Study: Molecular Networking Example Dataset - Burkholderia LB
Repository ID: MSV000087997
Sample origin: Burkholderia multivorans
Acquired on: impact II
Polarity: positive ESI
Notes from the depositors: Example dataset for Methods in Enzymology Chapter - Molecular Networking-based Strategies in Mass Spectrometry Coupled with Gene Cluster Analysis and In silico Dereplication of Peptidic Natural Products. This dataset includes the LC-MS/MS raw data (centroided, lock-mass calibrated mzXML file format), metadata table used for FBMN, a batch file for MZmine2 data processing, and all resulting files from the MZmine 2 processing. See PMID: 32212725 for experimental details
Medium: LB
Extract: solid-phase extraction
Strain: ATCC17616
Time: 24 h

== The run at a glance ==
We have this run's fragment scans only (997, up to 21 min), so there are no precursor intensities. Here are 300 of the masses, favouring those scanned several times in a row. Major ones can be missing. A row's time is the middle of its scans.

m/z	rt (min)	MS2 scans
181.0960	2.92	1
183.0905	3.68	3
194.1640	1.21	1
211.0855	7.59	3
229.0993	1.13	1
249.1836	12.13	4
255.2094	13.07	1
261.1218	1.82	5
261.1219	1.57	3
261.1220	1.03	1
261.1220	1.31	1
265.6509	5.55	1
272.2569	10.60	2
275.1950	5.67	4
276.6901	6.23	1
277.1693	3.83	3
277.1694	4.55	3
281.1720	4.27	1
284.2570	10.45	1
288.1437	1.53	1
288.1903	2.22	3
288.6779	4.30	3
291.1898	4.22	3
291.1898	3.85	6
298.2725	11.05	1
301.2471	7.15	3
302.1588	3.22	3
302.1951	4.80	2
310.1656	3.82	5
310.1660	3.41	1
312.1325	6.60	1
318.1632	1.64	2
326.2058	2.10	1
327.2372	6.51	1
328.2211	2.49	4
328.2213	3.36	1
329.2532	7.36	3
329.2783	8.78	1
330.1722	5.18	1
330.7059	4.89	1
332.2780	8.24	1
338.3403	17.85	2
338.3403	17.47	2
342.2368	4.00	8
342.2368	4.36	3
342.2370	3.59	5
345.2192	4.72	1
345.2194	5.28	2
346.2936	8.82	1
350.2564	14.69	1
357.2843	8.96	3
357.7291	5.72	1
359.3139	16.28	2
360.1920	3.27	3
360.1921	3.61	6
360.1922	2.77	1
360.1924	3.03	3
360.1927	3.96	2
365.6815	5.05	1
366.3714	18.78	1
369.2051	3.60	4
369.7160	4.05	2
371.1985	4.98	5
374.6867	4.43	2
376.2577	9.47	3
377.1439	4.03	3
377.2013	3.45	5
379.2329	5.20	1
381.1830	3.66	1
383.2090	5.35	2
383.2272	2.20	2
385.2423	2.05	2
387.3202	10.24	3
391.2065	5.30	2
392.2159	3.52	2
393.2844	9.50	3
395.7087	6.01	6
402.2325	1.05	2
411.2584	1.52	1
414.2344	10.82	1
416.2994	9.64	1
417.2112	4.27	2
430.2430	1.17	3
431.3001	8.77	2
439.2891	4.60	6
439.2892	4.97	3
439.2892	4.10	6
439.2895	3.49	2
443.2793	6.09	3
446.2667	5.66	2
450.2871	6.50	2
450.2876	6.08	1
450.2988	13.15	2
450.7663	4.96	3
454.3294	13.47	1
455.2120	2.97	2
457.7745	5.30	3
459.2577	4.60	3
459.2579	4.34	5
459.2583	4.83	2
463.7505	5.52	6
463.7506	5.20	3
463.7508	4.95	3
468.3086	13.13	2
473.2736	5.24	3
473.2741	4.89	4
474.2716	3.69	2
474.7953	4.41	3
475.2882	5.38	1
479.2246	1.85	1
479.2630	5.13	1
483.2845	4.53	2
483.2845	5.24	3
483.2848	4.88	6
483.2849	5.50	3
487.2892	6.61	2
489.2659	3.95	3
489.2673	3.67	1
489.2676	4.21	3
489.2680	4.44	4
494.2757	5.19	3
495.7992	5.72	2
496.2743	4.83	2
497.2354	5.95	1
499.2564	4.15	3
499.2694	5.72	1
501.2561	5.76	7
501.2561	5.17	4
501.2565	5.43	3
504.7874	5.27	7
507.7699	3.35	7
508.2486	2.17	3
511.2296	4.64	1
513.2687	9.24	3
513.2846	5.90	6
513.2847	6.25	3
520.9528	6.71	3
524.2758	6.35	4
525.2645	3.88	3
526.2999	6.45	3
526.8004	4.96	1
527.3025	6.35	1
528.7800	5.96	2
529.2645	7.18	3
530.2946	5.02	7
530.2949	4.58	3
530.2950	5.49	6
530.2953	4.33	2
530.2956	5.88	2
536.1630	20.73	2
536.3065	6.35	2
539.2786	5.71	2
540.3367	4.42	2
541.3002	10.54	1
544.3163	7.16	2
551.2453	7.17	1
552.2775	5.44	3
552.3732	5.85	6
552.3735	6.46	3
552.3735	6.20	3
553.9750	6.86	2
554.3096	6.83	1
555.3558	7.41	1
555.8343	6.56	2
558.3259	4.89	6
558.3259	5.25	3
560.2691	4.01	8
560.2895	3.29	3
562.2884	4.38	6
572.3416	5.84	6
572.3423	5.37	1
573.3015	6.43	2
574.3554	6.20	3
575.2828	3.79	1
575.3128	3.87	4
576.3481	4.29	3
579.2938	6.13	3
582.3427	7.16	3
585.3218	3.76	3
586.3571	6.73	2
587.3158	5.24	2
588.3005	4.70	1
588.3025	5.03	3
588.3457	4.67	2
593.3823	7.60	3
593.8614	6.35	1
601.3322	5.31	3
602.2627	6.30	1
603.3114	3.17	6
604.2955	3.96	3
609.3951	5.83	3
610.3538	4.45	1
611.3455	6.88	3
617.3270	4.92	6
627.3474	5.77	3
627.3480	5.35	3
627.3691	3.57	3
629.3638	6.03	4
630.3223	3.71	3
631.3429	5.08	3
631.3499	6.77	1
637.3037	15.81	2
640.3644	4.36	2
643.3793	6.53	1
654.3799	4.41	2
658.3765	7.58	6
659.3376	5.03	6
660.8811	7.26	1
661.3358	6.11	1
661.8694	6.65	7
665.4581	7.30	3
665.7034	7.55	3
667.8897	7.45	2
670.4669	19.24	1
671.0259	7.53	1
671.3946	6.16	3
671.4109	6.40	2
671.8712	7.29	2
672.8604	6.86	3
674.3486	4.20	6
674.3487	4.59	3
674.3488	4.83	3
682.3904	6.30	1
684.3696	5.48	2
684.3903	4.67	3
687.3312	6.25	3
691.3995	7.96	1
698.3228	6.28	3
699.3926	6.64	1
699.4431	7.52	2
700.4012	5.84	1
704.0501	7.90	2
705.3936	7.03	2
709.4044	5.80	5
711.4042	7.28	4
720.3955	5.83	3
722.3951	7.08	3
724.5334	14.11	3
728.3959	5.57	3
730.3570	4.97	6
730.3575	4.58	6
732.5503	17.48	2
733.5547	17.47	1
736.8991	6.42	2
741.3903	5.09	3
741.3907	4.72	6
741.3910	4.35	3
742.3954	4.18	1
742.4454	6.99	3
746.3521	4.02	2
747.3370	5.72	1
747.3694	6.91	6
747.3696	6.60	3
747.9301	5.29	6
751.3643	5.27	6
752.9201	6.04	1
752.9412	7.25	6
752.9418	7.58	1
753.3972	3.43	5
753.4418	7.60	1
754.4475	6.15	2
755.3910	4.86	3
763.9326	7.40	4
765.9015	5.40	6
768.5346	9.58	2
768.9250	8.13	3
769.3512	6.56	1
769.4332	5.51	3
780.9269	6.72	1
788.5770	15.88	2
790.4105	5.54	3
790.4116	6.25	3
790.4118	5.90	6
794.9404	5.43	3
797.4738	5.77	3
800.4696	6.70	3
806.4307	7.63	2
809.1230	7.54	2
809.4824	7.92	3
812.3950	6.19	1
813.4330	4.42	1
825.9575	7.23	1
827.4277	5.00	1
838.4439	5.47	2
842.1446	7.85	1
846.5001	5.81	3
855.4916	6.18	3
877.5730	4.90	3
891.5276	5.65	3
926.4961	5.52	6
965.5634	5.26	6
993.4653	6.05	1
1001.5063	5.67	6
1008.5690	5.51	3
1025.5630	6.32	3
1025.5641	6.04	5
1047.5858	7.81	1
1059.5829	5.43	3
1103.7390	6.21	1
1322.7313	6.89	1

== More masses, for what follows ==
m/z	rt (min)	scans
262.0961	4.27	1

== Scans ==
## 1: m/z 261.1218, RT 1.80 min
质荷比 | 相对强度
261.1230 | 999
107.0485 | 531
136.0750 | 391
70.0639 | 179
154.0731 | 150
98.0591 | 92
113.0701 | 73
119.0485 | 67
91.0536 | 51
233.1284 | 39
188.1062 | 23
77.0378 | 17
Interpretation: cyclo(tyrosyl-prolyl), C14H16N2O3, [M+H]+, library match (level 2). SMILES O=C1C(Cc2ccc(O)cc2)N=C(O)C2CCCN12. Compound class: Carboxylic acids and derivatives.
Peak assignments: 70.0639 = C4H8N+ pyrrolinium (proline/pyrrolidine immonium) | 91.0536 = C7H7+ benzyl/tropylium | 98.0591 = C5H8NO+ | 107.0485 = C7H7O+ hydroxybenzyl | 113.0701 = C5H9N2O+ | 119.0485 = C8H7O+ | 136.0750 = C8H10NO+ tyrosine immonium | 154.0731 = C7H10N2O2+• | 188.1062 = C12H14NO+ | 261.1230 = C14H17N2O3+ (precursor)

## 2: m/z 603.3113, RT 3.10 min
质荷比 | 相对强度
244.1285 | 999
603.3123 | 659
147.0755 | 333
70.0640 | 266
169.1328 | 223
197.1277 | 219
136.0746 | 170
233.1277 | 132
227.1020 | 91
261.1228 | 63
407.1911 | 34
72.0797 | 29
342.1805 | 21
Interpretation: Likely CC(C)C(N)C(=O)N1CCCC1C(=O)NC(Cc1ccc(O)cc1)C(=O)N1CCCC1C(=O)NC(CCC(N)=O)C(=O)O or a close isomer (C29H42N6O8, [M+H]+). Likely class: Polypeptides.
Peak assignments: 70.0640 = C4H8N+ | 136.0746 = C8H10NO+ | 147.0755 = C5H11N2O3+ | 169.1328 = C9H17N2O+ | 197.1277 = C10H17N2O2+ | 233.1277 = C13H17N2O2+ | 244.1285 = C10H18N3O4+ | 261.1228 = C14H17N2O3+ | 603.3123 = C29H43N6O8+ (precursor)

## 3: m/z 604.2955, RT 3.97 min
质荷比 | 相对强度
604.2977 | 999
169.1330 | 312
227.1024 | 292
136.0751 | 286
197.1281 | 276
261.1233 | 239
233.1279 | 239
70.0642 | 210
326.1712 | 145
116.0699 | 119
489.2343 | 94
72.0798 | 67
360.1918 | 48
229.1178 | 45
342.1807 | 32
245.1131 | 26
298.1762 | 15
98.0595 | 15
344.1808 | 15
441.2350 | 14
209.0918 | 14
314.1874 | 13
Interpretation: Likely beta-casochemotide-1, CC(C)C(NC(=O)C1CCCN1C(=O)C(N)Cc1ccc(O)cc1)C(=O)NC(CCC(=O)O)C(=O)N1CCCC1C(=O)O or a close isomer (C29H41N5O9, [M+H]+). Likely class: Polypeptides.
Peak assignments: 70.0642 = C4H8N+ | 72.0798 = C4H10N+ | 98.0595 = C5H8NO+ | 116.0699 = C5H10NO2+ | 136.0751 = C8H10NO+ | 169.1330 = C9H17N2O+ | 197.1281 = C10H17N2O2+ | 209.0918 = C10H13N2O3+ | 227.1024 = C10H15N2O4+ | 229.1178 = C10H17N2O4+ | 233.1279 = C13H17N2O2+ | 344.1808 = C15H26N3O6+ | 604.2977 = C29H42N5O9+ (precursor)

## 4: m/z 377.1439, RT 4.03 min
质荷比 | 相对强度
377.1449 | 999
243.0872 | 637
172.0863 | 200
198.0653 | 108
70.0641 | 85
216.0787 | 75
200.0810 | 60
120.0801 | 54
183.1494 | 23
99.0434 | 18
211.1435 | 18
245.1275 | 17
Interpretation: Tentative: Riboflavin (C17H20N4O6, [M+H]+), Cc1cc2nc3c(=O)[nH]c(=O)nc-3n(CC(O)C(O)C(O)CO)c2cc1C, or a close isomer. Compound class: Organoheterocyclic compounds / Pteridines and derivatives.
Peak assignments: 99.0434 = C5H7O2+ | 172.0863 = C10H10N3+ | 198.0653 = C11H8N3O+ | 200.0810 = C11H10N3O+ | 243.0872 = C12H11N4O2+ | 377.1449 = C17H21N4O6+ (precursor)

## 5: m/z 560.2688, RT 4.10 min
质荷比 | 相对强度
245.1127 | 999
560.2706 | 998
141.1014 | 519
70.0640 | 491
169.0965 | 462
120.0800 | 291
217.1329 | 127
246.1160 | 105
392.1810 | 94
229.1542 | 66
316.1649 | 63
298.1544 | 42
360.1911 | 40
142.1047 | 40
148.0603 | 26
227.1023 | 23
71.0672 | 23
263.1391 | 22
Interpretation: Likely CC(N)C(=O)N1CCCC1C(=O)NC(Cc1ccccc1)C(=O)N1CCCC1C(=O)NC(CCC(=O)O)C(=O)O or a close isomer (C27H37N5O8, [M+H]+). Likely class: Polypeptides.
Peak assignments: 70.0640 = C4H8N+ | 120.0800 = C8H10N+ | 141.1014 = C7H13N2O+ | 169.0965 = C8H13N2O2+ | 217.1329 = C13H17N2O+ | 229.1542 = C11H21N2O3+ | 245.1127 = C10H17N2O5+ | 298.1544 = C17H20N3O2+ | 316.1649 = C17H22N3O3+ | 560.2706 = C27H38N5O8+ (precursor)

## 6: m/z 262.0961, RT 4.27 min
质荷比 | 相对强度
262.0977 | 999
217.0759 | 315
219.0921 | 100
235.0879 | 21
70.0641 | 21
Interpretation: Tentatively 10H-indolo[3,2-b]quinoline-11-carboxamide, NC(=O)c1c2ccccc2nc2c1[nH]c1ccccc12 (C16H11N3O, [M+H]+).
Peak assignments: 217.0759 = C15H9N2+ | 262.0977 = C16H12N3O+ (precursor)
Chance of each structure for C16H11N3O [M+H]+: 10H-indolo[3,2-b]quinoline-11-carboxamide, NC(=O)c1c2ccccc2nc2c1[nH]c1ccccc12 0.64 | not listed 0.36

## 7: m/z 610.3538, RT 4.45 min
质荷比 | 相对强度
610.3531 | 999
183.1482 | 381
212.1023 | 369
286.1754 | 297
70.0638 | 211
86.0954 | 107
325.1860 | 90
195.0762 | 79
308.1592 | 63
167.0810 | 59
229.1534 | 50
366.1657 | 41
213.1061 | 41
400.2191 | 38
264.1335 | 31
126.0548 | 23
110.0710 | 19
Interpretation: Tentatively CCC(C)C(N)C(=O)N1CCCC1C(=O)NC(CC(N)=O)C(=O)N1CCCC1C(=O)NC(C(=O)NCC(=O)O)C(C)CC or a related isomer (C28H47N7O8, [M+H]+).
Peak assignments: 70.0638 = C4H8N+ | 86.0954 = C5H12N+ | 110.0710 = C5H8N3+ | 126.0548 = C6H8NO2+ | 167.0810 = C8H11N2O2+ | 195.0762 = C9H11N2O3+ | 212.1023 = C9H14N3O3+ | 229.1534 = C11H21N2O3+ | 264.1335 = C13H18N3O3+ | 325.1860 = C15H25N4O4+ | 366.1657 = C19H26O7+• | 610.3531 = C28H48N7O8+ (precursor)

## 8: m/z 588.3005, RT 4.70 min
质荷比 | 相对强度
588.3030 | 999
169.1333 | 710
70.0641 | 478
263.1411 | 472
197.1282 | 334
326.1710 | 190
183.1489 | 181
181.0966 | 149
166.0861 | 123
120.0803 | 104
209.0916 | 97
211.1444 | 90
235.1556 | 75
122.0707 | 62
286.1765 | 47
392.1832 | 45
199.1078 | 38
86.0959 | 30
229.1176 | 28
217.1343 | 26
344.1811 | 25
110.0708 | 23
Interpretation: Tentatively CC(C)C(NC(=O)C1CCCN1)C(=O)NC(CCC(=O)O)C(=O)N1CCCC1C(=O)NC(Cc1ccccc1)C(=O)O or a related isomer (C29H41N5O8, [M+H]+).
Peak assignments: 70.0641 = C4H8N+ | 86.0959 = C5H12N+ | 120.0803 = C8H10N+ | 122.0707 = C6H8N3+ | 166.0861 = C9H12NO2+ | 169.1333 = C9H17N2O+ | 181.0966 = C9H13N2O2+ | 197.1282 = C10H17N2O2+ | 209.0916 = C10H13N2O3+ | 235.1556 = C14H21NO2+• | 263.1411 = C19H19O+ | 392.1832 = C24H26NO4+ | 588.3030 = C29H42N5O8+ (precursor)

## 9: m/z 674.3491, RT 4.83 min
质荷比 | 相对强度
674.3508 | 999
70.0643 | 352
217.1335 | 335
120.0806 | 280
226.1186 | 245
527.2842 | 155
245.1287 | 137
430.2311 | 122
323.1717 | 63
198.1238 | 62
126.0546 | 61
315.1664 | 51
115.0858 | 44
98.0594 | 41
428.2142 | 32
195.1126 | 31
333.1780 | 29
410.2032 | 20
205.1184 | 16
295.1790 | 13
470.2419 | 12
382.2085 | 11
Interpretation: Likely CC(C)C(NC(=O)C(CO)NC(=O)C(CCC(N)=O)NC(=O)C1CCCN1C(=O)C1CCCN1C(=O)C(N)Cc1ccccc1)C(=O)O or a close isomer (C32H47N7O9, [M+H]+). Likely class: Polypeptides.
Peak assignments: 70.0643 = C4H8N+ | 98.0594 = C5H8NO+ | 115.0858 = C5H11N2O+ | 120.0806 = C8H10N+ | 126.0546 = C6H8NO2+ | 195.1126 = C10H15N2O2+ | 205.1184 = C9H13N6+ | 226.1186 = C12H18O4+• | 430.2311 = C23H32N3O5+ | 527.2842 = C28H39N4O6+ | 674.3508 = C32H48N7O9+ (precursor)

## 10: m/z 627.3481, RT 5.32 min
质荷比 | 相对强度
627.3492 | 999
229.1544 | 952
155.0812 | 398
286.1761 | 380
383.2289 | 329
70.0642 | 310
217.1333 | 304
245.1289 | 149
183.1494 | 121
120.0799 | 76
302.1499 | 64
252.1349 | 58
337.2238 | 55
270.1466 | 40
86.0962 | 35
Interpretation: Likely Isoleucine, L-prolyl-phenylalanyl-prolylglycyl-prolyl-, CCC(C)C(NC(=O)C1CCCN1C(=O)CNC(=O)C1CCCN1C(=O)C(Cc1ccccc1)NC(=O)C1CCCN1)C(=O)O or a close isomer (C32H46N6O7, [M+H]+). Likely class: Polypeptides.
Peak assignments: 70.0642 = C4H8N+ | 120.0799 = C8H10N+ | 155.0812 = C7H11N2O2+ | 217.1333 = C13H17N2O+ | 229.1544 = C11H21N2O3+ | 270.1466 = C17H20NO2+ | 627.3492 = C32H47N6O7+ (precursor)

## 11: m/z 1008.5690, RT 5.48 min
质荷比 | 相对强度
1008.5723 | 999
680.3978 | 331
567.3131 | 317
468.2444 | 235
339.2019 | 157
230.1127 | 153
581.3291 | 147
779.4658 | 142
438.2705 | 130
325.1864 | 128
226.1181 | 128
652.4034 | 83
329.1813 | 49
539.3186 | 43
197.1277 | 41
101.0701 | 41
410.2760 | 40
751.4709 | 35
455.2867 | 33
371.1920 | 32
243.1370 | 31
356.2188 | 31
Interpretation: Tentatively CCC(C)C(NC(=O)C(CCC(=O)O)NC(=O)C(CC(C)C)NC(=O)C(CCC(N)=O)NC(=O)C1CCCN1C(=O)C(N)C(C)C)C(=O)NC(C(=O)N1CCCC1C(=O)NC(CC(N)=O)C(=O)O)C(C)C or a related isomer (C46H77N11O14, [M+H]+).
Peak assignments: 101.0701 = C4H9N2O+ | 197.1277 = C10H17N2O2+ | 226.1181 = C10H16N3O3+ | 230.1127 = C9H16N3O4+ | 243.1370 = C16H19O2+ | 410.2760 = C21H32N9+ | 1008.5723 = C46H78N11O14+ (precursor)
Chance of each structure for C46H77N11O14 [M+H]+: CCC(C)C(NC(=O)C(CCC(=O)O)NC(=O)C(CC(C)C)NC(=O)C(CCC(N)=O)NC(=O)C1CCCN1C(=O)C(N)C(C)C)C(=O)NC(C(=O)N1CCCC1C(=O)NC(CC(N)=O)C(=O)O)C(C)C 0.26 | not listed 0.74

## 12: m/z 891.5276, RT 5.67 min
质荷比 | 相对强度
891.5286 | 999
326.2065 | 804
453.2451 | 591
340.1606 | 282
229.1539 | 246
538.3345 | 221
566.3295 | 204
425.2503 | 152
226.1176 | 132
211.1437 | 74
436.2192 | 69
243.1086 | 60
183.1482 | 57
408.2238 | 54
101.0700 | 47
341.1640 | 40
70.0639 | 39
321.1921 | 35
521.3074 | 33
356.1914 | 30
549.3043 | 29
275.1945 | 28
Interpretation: Tentatively CCC(C)C(NC(=O)C(CC(N)=O)NC(=O)C(CCC(N)=O)NC(=O)C1CCCN1C(=O)C(N)CC(C)C)C(=O)N1CCCC1C(=O)N1CCCC1C(=O)NC(CC(C)C)C(=O)O or a related isomer (C42H70N10O11, [M+H]+).
Peak assignments: 70.0639 = C4H8N+ | 101.0700 = C4H9N2O+ | 211.1437 = C11H19N2O2+ | 226.1176 = C10H16N3O3+ | 229.1539 = C11H21N2O3+ | 243.1086 = C10H11N8+ | 408.2238 = C20H26N9O+ | 891.5286 = C42H71N10O11+ (precursor)
Chance of each structure for C42H70N10O11 [M+H]+: CCC(C)C(NC(=O)C(CC(N)=O)NC(=O)C(CCC(N)=O)NC(=O)C1CCCN1C(=O)C(N)CC(C)C)C(=O)N1CCCC1C(=O)N1CCCC1C(=O)NC(CC(C)C)C(=O)O 0.13 | not listed 0.87

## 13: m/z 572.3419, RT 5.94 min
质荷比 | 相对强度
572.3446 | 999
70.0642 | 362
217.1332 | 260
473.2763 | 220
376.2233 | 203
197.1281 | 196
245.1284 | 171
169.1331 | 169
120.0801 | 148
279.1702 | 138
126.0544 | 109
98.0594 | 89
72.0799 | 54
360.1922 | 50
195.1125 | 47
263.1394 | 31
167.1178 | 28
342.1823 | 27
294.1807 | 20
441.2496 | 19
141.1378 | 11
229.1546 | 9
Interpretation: Tentatively CC(C)CC(NC(=O)C(Cc1ccccc1)NC(=O)C1CCCN1C(=O)C1CCCN1C(=O)C(N)C(C)C)C(=O)O or a related isomer (C30H45N5O6, [M+H]+). Likely class: Polypeptides.
Peak assignments: 70.0642 = C4H8N+ | 72.0799 = C4H10N+ | 98.0594 = C5H8NO+ | 120.0801 = C8H10N+ | 126.0544 = C6H8NO2+ | 167.1178 = C9H15N2O+ | 169.1331 = C9H17N2O+ | 195.1125 = C10H15N2O2+ | 197.1281 = C10H17N2O2+ | 217.1332 = C13H17N2O+ | 360.1922 = C21H28O5+• | 572.3446 = C30H46N5O6+ (precursor)

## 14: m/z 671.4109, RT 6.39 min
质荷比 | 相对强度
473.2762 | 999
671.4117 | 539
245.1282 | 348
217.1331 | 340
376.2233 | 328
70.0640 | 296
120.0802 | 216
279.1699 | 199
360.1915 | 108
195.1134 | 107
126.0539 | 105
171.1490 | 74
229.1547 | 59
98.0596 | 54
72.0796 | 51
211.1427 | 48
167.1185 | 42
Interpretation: Tentatively CC(C)CC(NC(=O)C(Cc1ccccc1)NC(=O)C1CCCN1C(=O)C1CCCN1C(=O)C(NC(=O)C(N)C(C)C)C(C)C)C(=O)O or a related isomer (C35H54N6O7, [M+H]+). Likely class: Polypeptides.
Peak assignments: 70.0640 = C4H8N+ | 72.0796 = C4H10N+ | 98.0596 = C5H8NO+ | 120.0802 = C8H10N+ | 126.0539 = C6H8NO2+ | 171.1490 = C9H19N2O+ | 211.1427 = C11H19N2O2+ | 217.1331 = C13H17N2O+ | 279.1699 = C15H23N2O3+ | 473.2762 = C27H39NO6+• | 671.4117 = C35H55N6O7+ (precursor)

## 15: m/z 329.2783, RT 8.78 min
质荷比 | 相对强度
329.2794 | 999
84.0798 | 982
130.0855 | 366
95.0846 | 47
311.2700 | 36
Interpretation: Tentatively Lauroyl Lysine, CCCCCCCCCCCC(=O)NCCCCC(N)C(=O)O or a related isomer (C18H36N2O3, [M+H]+). Likely class: Carboxylic acids and derivatives.
Peak assignments: 84.0798 = C5H10N+ | 95.0846 = C7H11+ | 130.0855 = C6H12NO2+ | 329.2794 = C18H37N2O3+ (precursor)

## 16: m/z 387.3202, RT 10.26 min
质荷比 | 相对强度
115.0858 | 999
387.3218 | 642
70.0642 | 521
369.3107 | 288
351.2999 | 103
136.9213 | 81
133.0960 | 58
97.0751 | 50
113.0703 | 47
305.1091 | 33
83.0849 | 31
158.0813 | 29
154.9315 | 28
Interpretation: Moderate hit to 3-hydroxyhexadecanoyl ornithine, CCCCCCCCCCCCCC(O)CC(=O)NC(CCCN)C(=O)O; C21H42N2O4 as [M+H]+. The formula is firmer than the structure. Branching and double-bond position are not determined by this spectrum.
Peak assignments: 70.0642 = C4H8N+ | 83.0849 = C6H11+ | 113.0703 = C5H9N2O+ | 115.0858 = C5H11N2O+ | 133.0960 = C5H13N2O2+ | 351.2999 = C21H39N2O2+ | 369.3107 = C21H41N2O3+ | 387.3218 = C21H43N2O4+ (precursor)

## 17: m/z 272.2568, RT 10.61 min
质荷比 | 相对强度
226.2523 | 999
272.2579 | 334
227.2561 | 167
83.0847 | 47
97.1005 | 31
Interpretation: Tentatively 2-aminohexadecanoic acid, CCCCCCCCCCCCCCC(N)C(=O)O or a related isomer (C16H33NO2, [M+H]+). Likely class: Carboxylic acids and derivatives.
Peak assignments: 83.0847 = C6H11+ | 226.2523 = C15H32N+ | 272.2579 = C16H34NO2+ (precursor)

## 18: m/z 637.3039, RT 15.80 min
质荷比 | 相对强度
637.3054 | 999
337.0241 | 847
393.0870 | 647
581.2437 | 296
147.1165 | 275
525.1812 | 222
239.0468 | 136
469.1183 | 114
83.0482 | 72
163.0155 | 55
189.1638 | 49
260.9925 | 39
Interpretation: Tentatively CC(C)(C)c1ccc(OP2(=O)OCC3(CO2)COP(=O)(Oc2ccc(C(C)(C)C)cc2C(C)(C)C)OC3)c(C(C)(C)C)c1 (C33H50O8P2, [M+H]+).

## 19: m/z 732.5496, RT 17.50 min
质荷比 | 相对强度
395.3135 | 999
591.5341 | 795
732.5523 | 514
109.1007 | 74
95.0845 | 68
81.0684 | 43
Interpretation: PE 35:1, C40H78NO8P, [M+H]+; phosphatidylethanolamine by its class-specific fragments.
Peak assignments: 95.0845 = C7H11+ | 109.1007 = C8H13+ | 395.3135 = C24H43O4+ | 732.5523 = C40H79NO8P+ (precursor)

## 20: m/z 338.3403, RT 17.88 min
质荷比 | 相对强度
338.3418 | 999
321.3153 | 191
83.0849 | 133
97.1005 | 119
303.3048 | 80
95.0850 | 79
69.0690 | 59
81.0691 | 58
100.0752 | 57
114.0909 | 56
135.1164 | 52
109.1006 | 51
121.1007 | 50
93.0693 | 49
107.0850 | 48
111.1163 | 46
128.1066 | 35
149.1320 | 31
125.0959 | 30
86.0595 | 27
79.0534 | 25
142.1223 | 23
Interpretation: [M+H]+ of FA 22:1 amide, C22H43NO; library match, given at the level the spectrum supports. (fatty acid amide).
Peak assignments: 69.0690 = C5H9+ | 79.0534 = C6H7+ | 81.0691 = C6H9+ | 83.0849 = C6H11+ | 86.0595 = C4H8NO+ | 93.0693 = C7H9+ | 95.0850 = C7H11+ | 97.1005 = C7H13+ | 100.0752 = C5H10NO+ | 107.0850 = C8H11+ | 109.1006 = C8H13+ | 111.1163 = C8H15+ | 114.0909 = C6H12NO+ | 121.1007 = C9H13+ | 125.0959 = C8H13O+ | 128.1066 = C7H14NO+ | 135.1164 = C10H15+ | 142.1223 = C8H16NO+ | 149.1320 = C11H17+ | 338.3418 = C22H44NO+ (precursor)

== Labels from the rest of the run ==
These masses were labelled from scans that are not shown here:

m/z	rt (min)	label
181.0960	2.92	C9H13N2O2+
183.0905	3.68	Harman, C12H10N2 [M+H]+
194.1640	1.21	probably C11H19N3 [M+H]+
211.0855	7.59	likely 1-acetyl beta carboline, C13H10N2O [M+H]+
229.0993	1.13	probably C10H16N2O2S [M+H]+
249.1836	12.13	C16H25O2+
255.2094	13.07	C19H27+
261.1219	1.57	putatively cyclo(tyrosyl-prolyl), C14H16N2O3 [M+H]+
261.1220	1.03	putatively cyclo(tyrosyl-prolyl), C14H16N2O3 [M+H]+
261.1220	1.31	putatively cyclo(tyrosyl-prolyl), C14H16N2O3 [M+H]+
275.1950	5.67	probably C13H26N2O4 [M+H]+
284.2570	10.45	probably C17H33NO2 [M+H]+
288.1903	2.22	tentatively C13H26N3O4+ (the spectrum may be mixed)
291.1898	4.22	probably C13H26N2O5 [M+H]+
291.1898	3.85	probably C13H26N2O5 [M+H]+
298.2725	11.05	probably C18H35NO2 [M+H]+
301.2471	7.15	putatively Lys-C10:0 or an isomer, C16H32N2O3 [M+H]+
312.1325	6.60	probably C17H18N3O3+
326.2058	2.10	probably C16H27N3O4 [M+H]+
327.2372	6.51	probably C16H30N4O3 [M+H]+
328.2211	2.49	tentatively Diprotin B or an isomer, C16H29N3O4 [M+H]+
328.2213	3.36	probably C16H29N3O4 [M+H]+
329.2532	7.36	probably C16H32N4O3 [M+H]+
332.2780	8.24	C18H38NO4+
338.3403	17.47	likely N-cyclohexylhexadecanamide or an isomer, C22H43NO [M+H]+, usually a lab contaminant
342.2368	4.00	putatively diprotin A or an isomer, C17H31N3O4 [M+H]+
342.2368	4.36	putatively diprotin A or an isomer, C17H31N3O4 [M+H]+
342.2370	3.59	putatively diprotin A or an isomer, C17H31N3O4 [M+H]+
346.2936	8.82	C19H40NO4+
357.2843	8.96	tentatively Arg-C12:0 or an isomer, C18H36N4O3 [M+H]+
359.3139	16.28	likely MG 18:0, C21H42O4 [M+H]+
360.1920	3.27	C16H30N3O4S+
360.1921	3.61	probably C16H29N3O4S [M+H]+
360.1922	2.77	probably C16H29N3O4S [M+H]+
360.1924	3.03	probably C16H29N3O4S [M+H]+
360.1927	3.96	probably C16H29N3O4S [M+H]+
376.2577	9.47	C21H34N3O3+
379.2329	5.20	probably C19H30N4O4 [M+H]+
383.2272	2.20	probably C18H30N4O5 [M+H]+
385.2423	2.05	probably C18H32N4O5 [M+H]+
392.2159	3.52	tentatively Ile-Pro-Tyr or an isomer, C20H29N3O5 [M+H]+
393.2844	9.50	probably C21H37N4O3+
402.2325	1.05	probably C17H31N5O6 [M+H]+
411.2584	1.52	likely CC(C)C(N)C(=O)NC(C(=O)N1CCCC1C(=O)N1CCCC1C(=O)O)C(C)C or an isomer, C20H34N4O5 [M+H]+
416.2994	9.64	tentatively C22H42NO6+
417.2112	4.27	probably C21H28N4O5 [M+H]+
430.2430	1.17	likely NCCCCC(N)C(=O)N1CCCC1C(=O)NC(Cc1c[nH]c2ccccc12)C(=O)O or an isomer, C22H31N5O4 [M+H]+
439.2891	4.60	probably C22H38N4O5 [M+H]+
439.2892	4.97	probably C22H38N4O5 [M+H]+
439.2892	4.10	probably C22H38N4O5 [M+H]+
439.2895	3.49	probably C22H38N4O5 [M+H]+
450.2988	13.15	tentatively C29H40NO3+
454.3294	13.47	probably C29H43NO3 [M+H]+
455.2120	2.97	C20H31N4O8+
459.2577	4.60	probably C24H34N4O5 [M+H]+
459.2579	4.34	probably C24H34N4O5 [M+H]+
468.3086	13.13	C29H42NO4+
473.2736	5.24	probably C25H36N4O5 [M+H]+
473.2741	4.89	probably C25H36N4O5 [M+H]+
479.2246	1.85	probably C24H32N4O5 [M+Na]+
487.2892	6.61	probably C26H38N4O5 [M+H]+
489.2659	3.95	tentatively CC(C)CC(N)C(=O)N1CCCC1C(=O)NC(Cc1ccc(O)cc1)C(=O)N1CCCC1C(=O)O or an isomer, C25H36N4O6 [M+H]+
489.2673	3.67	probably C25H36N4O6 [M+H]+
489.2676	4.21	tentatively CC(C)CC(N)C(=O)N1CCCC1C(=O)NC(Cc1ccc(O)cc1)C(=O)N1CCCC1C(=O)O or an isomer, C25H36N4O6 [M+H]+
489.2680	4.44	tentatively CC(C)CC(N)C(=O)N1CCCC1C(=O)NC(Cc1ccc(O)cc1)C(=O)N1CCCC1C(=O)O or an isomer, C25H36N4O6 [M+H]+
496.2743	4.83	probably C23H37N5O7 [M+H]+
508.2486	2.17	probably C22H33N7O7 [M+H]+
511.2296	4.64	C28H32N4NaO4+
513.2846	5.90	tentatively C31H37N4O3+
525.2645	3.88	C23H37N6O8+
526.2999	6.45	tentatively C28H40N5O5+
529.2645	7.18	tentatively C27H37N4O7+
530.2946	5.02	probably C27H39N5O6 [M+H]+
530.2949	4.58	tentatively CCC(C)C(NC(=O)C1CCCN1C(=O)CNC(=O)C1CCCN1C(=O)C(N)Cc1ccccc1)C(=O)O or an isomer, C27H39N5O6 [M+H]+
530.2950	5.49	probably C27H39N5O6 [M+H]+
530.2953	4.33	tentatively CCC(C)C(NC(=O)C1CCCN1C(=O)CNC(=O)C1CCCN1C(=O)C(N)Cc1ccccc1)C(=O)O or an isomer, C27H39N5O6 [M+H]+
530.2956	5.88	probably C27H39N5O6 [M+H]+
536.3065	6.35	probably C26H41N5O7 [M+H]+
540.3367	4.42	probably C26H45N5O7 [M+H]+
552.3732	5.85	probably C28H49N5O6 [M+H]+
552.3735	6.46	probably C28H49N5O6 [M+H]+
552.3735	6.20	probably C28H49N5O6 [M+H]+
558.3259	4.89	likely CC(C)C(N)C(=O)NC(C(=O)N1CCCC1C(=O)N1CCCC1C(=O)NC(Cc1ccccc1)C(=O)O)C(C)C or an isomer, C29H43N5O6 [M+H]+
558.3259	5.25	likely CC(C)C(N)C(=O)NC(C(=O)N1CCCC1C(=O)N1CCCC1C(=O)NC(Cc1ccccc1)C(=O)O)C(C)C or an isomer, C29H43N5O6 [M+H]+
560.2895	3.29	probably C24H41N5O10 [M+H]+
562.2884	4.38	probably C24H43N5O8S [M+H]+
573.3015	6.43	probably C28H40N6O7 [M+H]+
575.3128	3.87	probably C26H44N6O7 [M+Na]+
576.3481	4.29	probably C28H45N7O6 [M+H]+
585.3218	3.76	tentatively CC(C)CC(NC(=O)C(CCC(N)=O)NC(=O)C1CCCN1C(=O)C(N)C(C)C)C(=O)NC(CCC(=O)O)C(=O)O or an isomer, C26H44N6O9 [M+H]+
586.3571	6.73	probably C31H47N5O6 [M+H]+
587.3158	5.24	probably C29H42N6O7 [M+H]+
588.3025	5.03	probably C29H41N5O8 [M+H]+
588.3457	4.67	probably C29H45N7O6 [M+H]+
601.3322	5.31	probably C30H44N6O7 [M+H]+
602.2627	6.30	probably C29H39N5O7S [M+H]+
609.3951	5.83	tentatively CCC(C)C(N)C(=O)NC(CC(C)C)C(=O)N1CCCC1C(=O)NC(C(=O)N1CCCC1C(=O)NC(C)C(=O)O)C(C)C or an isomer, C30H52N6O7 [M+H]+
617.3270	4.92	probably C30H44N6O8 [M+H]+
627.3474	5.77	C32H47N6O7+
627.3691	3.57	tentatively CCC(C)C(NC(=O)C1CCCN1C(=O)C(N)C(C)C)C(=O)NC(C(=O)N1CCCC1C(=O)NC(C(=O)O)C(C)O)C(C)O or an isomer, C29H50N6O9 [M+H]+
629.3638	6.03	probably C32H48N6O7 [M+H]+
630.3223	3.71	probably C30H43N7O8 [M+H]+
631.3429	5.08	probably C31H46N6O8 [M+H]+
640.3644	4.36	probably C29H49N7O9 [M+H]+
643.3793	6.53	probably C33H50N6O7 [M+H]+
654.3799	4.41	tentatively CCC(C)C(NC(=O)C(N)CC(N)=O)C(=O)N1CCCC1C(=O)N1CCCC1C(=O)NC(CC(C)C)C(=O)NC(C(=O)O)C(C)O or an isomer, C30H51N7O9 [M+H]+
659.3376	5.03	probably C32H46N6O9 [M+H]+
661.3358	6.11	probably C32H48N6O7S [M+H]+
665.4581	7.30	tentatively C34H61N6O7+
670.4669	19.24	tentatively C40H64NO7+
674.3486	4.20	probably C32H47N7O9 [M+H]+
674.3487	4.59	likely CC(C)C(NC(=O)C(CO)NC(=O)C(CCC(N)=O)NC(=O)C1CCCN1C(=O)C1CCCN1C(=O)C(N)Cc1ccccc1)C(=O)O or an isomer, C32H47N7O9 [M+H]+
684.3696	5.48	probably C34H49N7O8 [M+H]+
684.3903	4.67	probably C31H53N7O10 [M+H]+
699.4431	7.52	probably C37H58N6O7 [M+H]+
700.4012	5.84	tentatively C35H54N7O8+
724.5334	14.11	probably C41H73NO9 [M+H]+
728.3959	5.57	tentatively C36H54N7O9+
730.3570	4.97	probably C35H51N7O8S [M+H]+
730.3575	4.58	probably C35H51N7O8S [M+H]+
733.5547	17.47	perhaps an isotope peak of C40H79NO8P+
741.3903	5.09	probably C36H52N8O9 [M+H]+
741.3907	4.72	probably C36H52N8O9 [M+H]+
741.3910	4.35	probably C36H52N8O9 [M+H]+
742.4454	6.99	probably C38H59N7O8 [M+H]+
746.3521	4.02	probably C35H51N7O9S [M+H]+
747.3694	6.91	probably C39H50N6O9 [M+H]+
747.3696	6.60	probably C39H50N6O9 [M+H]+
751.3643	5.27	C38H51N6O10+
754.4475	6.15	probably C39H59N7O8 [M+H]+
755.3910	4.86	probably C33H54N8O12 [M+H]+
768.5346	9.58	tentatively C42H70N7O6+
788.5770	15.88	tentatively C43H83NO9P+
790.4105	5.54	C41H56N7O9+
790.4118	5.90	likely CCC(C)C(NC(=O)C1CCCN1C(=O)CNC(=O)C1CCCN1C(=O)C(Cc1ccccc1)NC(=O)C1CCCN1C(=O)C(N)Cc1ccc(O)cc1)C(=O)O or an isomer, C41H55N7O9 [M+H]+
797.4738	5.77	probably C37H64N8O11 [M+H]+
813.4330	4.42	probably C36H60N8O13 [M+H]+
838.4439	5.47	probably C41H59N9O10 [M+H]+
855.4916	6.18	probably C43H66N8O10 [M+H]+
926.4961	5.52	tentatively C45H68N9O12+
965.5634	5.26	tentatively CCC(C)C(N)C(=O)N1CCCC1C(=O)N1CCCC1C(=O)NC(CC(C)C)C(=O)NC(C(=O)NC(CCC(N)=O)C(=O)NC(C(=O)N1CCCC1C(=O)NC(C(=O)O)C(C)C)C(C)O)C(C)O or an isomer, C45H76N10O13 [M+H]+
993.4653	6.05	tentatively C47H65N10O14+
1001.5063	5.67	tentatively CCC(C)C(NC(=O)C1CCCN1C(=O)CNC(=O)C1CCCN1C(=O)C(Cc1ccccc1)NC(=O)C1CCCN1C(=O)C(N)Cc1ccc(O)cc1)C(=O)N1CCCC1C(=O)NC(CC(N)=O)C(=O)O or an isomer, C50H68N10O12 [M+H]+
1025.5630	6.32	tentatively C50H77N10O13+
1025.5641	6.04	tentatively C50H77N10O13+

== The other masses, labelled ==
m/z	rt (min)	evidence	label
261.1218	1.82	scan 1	putatively cyclo(tyrosyl-prolyl), C14H16N2O3 [M+H]+
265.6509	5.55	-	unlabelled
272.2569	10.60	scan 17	tentatively 2-aminohexadecanoic acid or an isomer, C16H33NO2 [M+H]+
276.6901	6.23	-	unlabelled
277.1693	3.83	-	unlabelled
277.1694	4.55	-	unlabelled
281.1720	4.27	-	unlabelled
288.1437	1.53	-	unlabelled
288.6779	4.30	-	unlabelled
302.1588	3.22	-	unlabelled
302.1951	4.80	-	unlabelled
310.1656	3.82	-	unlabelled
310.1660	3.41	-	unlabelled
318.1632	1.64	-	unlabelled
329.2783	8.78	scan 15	tentatively Lauroyl Lysine or an isomer, C18H36N2O3 [M+H]+
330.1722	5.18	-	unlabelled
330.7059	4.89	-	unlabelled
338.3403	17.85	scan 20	putatively FA 22:1 amide, C22H43NO [M+H]+, usually a lab contaminant
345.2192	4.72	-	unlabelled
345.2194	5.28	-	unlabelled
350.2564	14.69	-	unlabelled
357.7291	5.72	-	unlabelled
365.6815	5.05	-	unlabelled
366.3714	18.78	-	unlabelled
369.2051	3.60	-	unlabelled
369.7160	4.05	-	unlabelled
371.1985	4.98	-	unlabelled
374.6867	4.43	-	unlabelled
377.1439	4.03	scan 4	tentatively Riboflavin or an isomer, C17H20N4O6 [M+H]+
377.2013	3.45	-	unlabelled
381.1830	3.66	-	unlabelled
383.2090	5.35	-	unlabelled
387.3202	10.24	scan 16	tentatively 3-hydroxyhexadecanoyl ornithine or an isomer, C21H42N2O4 [M+H]+
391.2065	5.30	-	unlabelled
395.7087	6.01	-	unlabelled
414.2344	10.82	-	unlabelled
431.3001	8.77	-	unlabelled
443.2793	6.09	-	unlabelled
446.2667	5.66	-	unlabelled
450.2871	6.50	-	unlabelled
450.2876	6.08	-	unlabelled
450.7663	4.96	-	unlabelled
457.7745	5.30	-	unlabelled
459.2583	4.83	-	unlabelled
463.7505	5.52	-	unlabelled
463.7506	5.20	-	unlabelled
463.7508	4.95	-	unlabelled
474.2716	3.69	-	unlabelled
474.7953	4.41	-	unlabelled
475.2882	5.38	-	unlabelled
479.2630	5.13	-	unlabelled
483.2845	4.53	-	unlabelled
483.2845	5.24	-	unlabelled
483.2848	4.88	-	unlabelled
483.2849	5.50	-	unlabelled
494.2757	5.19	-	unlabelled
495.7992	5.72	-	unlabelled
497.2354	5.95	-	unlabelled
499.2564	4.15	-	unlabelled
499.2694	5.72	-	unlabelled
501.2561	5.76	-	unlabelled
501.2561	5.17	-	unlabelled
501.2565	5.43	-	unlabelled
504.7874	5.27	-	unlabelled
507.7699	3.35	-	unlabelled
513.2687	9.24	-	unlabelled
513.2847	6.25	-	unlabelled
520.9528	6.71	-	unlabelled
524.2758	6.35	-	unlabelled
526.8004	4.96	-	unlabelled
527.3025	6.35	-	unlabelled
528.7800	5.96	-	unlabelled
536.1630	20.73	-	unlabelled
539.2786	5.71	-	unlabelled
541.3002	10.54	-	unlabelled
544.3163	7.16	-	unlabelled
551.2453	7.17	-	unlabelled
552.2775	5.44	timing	probably [M+Na]+ of the molecule that gives 530.2950 (C27H39N5O6)
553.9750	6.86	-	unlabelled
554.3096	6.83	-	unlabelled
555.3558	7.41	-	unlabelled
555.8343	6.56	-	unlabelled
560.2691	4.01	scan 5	likely CC(N)C(=O)N1CCCC1C(=O)NC(Cc1ccccc1)C(=O)N1CCCC1C(=O)NC(CCC(=O)O)C(=O)O or an isomer, C27H37N5O8 [M+H]+
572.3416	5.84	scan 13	tentatively CC(C)CC(NC(=O)C(Cc1ccccc1)NC(=O)C1CCCN1C(=O)C1CCCN1C(=O)C(N)C(C)C)C(=O)O or an isomer, C30H45N5O6 [M+H]+
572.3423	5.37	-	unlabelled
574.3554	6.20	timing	probably [M+Na]+ of the molecule that gives 552.3735 (C28H49N5O6)
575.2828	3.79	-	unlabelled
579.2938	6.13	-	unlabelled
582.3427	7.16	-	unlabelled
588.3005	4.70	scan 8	tentatively CC(C)C(NC(=O)C1CCCN1)C(=O)NC(CCC(=O)O)C(=O)N1CCCC1C(=O)NC(Cc1ccccc1)C(=O)O or an isomer, C29H41N5O8 [M+H]+
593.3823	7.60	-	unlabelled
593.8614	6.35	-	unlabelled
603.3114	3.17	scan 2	likely CC(C)C(N)C(=O)N1CCCC1C(=O)NC(Cc1ccc(O)cc1)C(=O)N1CCCC1C(=O)NC(CCC(N)=O)C(=O)O or an isomer, C29H42N6O8 [M+H]+
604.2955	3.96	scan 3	likely beta-casochemotide-1 or an isomer, C29H41N5O9 [M+H]+
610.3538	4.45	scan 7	tentatively CCC(C)C(N)C(=O)N1CCCC1C(=O)NC(CC(N)=O)C(=O)N1CCCC1C(=O)NC(C(=O)NCC(=O)O)C(C)CC or an isomer, C28H47N7O8 [M+H]+
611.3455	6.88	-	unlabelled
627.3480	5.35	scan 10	likely Isoleucine, L-prolyl-phenylalanyl-prolylglycyl-prolyl- or an isomer, C32H46N6O7 [M+H]+
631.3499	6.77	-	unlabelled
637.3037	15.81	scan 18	tentatively CC(C)(C)c1ccc(OP2(=O)OCC3(CO2)COP(=O)(Oc2ccc(C(C)(C)C)cc2C(C)(C)C)OC3)c(C(C)(C)C)c1, C33H50O8P2 [M+H]+, usually a lab contaminant
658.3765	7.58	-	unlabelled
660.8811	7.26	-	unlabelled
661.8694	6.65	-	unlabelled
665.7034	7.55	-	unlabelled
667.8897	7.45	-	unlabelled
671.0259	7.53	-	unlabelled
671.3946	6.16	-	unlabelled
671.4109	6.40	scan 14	tentatively CC(C)CC(NC(=O)C(Cc1ccccc1)NC(=O)C1CCCN1C(=O)C1CCCN1C(=O)C(NC(=O)C(N)C(C)C)C(C)C)C(=O)O or an isomer, C35H54N6O7 [M+H]+
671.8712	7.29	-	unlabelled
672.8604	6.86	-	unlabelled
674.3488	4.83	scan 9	likely CC(C)C(NC(=O)C(CO)NC(=O)C(CCC(N)=O)NC(=O)C1CCCN1C(=O)C1CCCN1C(=O)C(N)Cc1ccccc1)C(=O)O or an isomer, C32H47N7O9 [M+H]+
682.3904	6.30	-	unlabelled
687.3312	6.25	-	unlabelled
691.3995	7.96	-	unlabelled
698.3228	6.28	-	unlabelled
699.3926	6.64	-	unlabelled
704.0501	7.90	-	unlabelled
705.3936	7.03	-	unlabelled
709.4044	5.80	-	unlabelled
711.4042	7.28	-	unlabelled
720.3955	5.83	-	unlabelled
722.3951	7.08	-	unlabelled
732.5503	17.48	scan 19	PE 35:1, C40H78NO8P [M+H]+
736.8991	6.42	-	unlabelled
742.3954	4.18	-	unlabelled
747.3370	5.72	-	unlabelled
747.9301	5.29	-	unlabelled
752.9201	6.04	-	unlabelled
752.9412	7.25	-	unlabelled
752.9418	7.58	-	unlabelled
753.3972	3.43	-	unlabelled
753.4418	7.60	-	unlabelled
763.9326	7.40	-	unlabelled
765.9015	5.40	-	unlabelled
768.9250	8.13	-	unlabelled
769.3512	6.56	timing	probably [M+Na]+ of the molecule that gives 747.3696 (C39H50N6O9)
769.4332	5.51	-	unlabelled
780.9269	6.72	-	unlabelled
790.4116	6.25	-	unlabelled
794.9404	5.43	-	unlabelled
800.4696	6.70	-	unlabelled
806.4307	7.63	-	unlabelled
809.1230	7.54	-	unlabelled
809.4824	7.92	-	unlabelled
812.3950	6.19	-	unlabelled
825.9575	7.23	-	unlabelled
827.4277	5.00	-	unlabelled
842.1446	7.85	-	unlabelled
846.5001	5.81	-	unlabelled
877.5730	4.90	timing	probably [2M+H]+ of the molecule that gives 439.2892 (C22H38N4O5)
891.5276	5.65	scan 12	tentatively CCC(C)C(NC(=O)C(CC(N)=O)NC(=O)C(CCC(N)=O)NC(=O)C1CCCN1C(=O)C(N)CC(C)C)C(=O)N1CCCC1C(=O)N1CCCC1C(=O)NC(CC(C)C)C(=O)O or an isomer, C42H70N10O11 [M+H]+
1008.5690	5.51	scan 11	tentatively CCC(C)C(NC(=O)C(CCC(=O)O)NC(=O)C(CC(C)C)NC(=O)C(CCC(N)=O)NC(=O)C1CCCN1C(=O)C(N)C(C)C)C(=O)NC(C(=O)N1CCCC1C(=O)NC(CC(N)=O)C(=O)O)C(C)C or an isomer, C46H77N11O14 [M+H]+
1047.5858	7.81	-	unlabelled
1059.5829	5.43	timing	probably [2M+H]+ of the molecule that gives 530.2950 (C27H39N5O6)
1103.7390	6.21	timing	probably [2M+H]+ of the molecule that gives 552.3735 (C28H49N5O6)
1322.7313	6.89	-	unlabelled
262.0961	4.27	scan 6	tentatively 10H-indolo[3,2-b]quinoline-11-carboxamide, C16H11N3O [M+H]+

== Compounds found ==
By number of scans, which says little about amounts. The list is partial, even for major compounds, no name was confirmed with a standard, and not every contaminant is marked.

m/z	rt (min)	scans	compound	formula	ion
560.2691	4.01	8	likely CC(N)C(=O)N1CCCC1C(=O)NC(Cc1ccccc1)C(=O)N1CCCC1C(=O)NC(CCC(=O)O)C(=O)O or an isomer	C27H37N5O8	[M+H]+
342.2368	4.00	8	putatively diprotin A or an isomer	C17H31N3O4	[M+H]+
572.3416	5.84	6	tentatively CC(C)CC(NC(=O)C(Cc1ccccc1)NC(=O)C1CCCN1C(=O)C1CCCN1C(=O)C(N)C(C)C)C(=O)O or an isomer	C30H45N5O6	[M+H]+
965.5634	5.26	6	tentatively CCC(C)C(N)C(=O)N1CCCC1C(=O)N1CCCC1C(=O)NC(CC(C)C)C(=O)NC(C(=O)NC(CCC(N)=O)C(=O)NC(C(=O)N1CCCC1C(=O)NC(C(=O)O)C(C)C)C(C)O)C(C)O or an isomer	C45H76N10O13	[M+H]+
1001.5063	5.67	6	tentatively CCC(C)C(NC(=O)C1CCCN1C(=O)CNC(=O)C1CCCN1C(=O)C(Cc1ccccc1)NC(=O)C1CCCN1C(=O)C(N)Cc1ccc(O)cc1)C(=O)N1CCCC1C(=O)NC(CC(N)=O)C(=O)O or an isomer	C50H68N10O12	[M+H]+
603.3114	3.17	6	likely CC(C)C(N)C(=O)N1CCCC1C(=O)NC(Cc1ccc(O)cc1)C(=O)N1CCCC1C(=O)NC(CCC(N)=O)C(=O)O or an isomer	C29H42N6O8	[M+H]+
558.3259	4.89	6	likely CC(C)C(N)C(=O)NC(C(=O)N1CCCC1C(=O)N1CCCC1C(=O)NC(Cc1ccccc1)C(=O)O)C(C)C or an isomer	C29H43N5O6	[M+H]+
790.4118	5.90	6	likely CCC(C)C(NC(=O)C1CCCN1C(=O)CNC(=O)C1CCCN1C(=O)C(Cc1ccccc1)NC(=O)C1CCCN1C(=O)C(N)Cc1ccc(O)cc1)C(=O)O or an isomer	C41H55N7O9	[M+H]+
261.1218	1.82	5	putatively cyclo(tyrosyl-prolyl)	C14H16N2O3	[M+H]+
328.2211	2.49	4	tentatively Diprotin B or an isomer	C16H29N3O4	[M+H]+
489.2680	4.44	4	tentatively CC(C)CC(N)C(=O)N1CCCC1C(=O)NC(Cc1ccc(O)cc1)C(=O)N1CCCC1C(=O)O or an isomer	C25H36N4O6	[M+H]+
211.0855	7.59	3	likely 1-acetyl beta carboline	C13H10N2O	[M+H]+
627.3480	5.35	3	likely Isoleucine, L-prolyl-phenylalanyl-prolylglycyl-prolyl- or an isomer	C32H46N6O7	[M+H]+
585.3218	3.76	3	tentatively CC(C)CC(NC(=O)C(CCC(N)=O)NC(=O)C1CCCN1C(=O)C(N)C(C)C)C(=O)NC(CCC(=O)O)C(=O)O or an isomer	C26H44N6O9	[M+H]+
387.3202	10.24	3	tentatively 3-hydroxyhexadecanoyl ornithine or an isomer	C21H42N2O4	[M+H]+
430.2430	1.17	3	likely NCCCCC(N)C(=O)N1CCCC1C(=O)NC(Cc1c[nH]c2ccccc12)C(=O)O or an isomer	C22H31N5O4	[M+H]+
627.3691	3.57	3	tentatively CCC(C)C(NC(=O)C1CCCN1C(=O)C(N)C(C)C)C(=O)NC(C(=O)N1CCCC1C(=O)NC(C(=O)O)C(C)O)C(C)O or an isomer	C29H50N6O9	[M+H]+
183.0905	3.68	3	Harman	C12H10N2	[M+H]+
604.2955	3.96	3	likely beta-casochemotide-1 or an isomer	C29H41N5O9	[M+H]+
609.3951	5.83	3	tentatively CCC(C)C(N)C(=O)NC(CC(C)C)C(=O)N1CCCC1C(=O)NC(C(=O)N1CCCC1C(=O)NC(C)C(=O)O)C(C)C or an isomer	C30H52N6O7	[M+H]+
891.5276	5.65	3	tentatively CCC(C)C(NC(=O)C(CC(N)=O)NC(=O)C(CCC(N)=O)NC(=O)C1CCCN1C(=O)C(N)CC(C)C)C(=O)N1CCCC1C(=O)N1CCCC1C(=O)NC(CC(C)C)C(=O)O or an isomer	C42H70N10O11	[M+H]+
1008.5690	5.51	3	tentatively CCC(C)C(NC(=O)C(CCC(=O)O)NC(=O)C(CC(C)C)NC(=O)C(CCC(N)=O)NC(=O)C1CCCN1C(=O)C(N)C(C)C)C(=O)NC(C(=O)N1CCCC1C(=O)NC(CC(N)=O)C(=O)O)C(C)C or an isomer	C46H77N11O14	[M+H]+
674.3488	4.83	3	likely CC(C)C(NC(=O)C(CO)NC(=O)C(CCC(N)=O)NC(=O)C1CCCN1C(=O)C1CCCN1C(=O)C(N)Cc1ccccc1)C(=O)O or an isomer	C32H47N7O9	[M+H]+
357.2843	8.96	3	tentatively Arg-C12:0 or an isomer	C18H36N4O3	[M+H]+
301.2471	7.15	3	putatively Lys-C10:0 or an isomer	C16H32N2O3	[M+H]+
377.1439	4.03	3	tentatively Riboflavin or an isomer	C17H20N4O6	[M+H]+
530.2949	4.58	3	tentatively CCC(C)C(NC(=O)C1CCCN1C(=O)CNC(=O)C1CCCN1C(=O)C(N)Cc1ccccc1)C(=O)O or an isomer	C27H39N5O6	[M+H]+
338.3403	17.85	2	putatively FA 22:1 amide, usually a lab contaminant	C22H43NO	[M+H]+
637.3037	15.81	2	tentatively CC(C)(C)c1ccc(OP2(=O)OCC3(CO2)COP(=O)(Oc2ccc(C(C)(C)C)cc2C(C)(C)C)OC3)c(C(C)(C)C)c1, usually a lab contaminant	C33H50O8P2	[M+H]+
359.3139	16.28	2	likely MG 18:0	C21H42O4	[M+H]+
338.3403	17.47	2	likely N-cyclohexylhexadecanamide or an isomer, usually a lab contaminant	C22H43NO	[M+H]+
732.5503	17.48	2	PE 35:1	C40H78NO8P	[M+H]+
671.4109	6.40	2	tentatively CC(C)CC(NC(=O)C(Cc1ccccc1)NC(=O)C1CCCN1C(=O)C1CCCN1C(=O)C(NC(=O)C(N)C(C)C)C(C)C)C(=O)O or an isomer	C35H54N6O7	[M+H]+
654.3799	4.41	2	tentatively CCC(C)C(NC(=O)C(N)CC(N)=O)C(=O)N1CCCC1C(=O)N1CCCC1C(=O)NC(CC(C)C)C(=O)NC(C(=O)O)C(C)O or an isomer	C30H51N7O9	[M+H]+
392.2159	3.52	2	tentatively Ile-Pro-Tyr or an isomer	C20H29N3O5	[M+H]+
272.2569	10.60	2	tentatively 2-aminohexadecanoic acid or an isomer	C16H33NO2	[M+H]+
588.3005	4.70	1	tentatively CC(C)C(NC(=O)C1CCCN1)C(=O)NC(CCC(=O)O)C(=O)N1CCCC1C(=O)NC(Cc1ccccc1)C(=O)O or an isomer	C29H41N5O8	[M+H]+
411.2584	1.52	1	likely CC(C)C(N)C(=O)NC(C(=O)N1CCCC1C(=O)N1CCCC1C(=O)O)C(C)C or an isomer	C20H34N4O5	[M+H]+
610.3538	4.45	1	tentatively CCC(C)C(N)C(=O)N1CCCC1C(=O)NC(CC(N)=O)C(=O)N1CCCC1C(=O)NC(C(=O)NCC(=O)O)C(C)CC or an isomer	C28H47N7O8	[M+H]+
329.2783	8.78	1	tentatively Lauroyl Lysine or an isomer	C18H36N2O3	[M+H]+
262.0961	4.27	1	tentatively 10H-indolo[3,2-b]quinoline-11-carboxamide	C16H11N3O	[M+H]+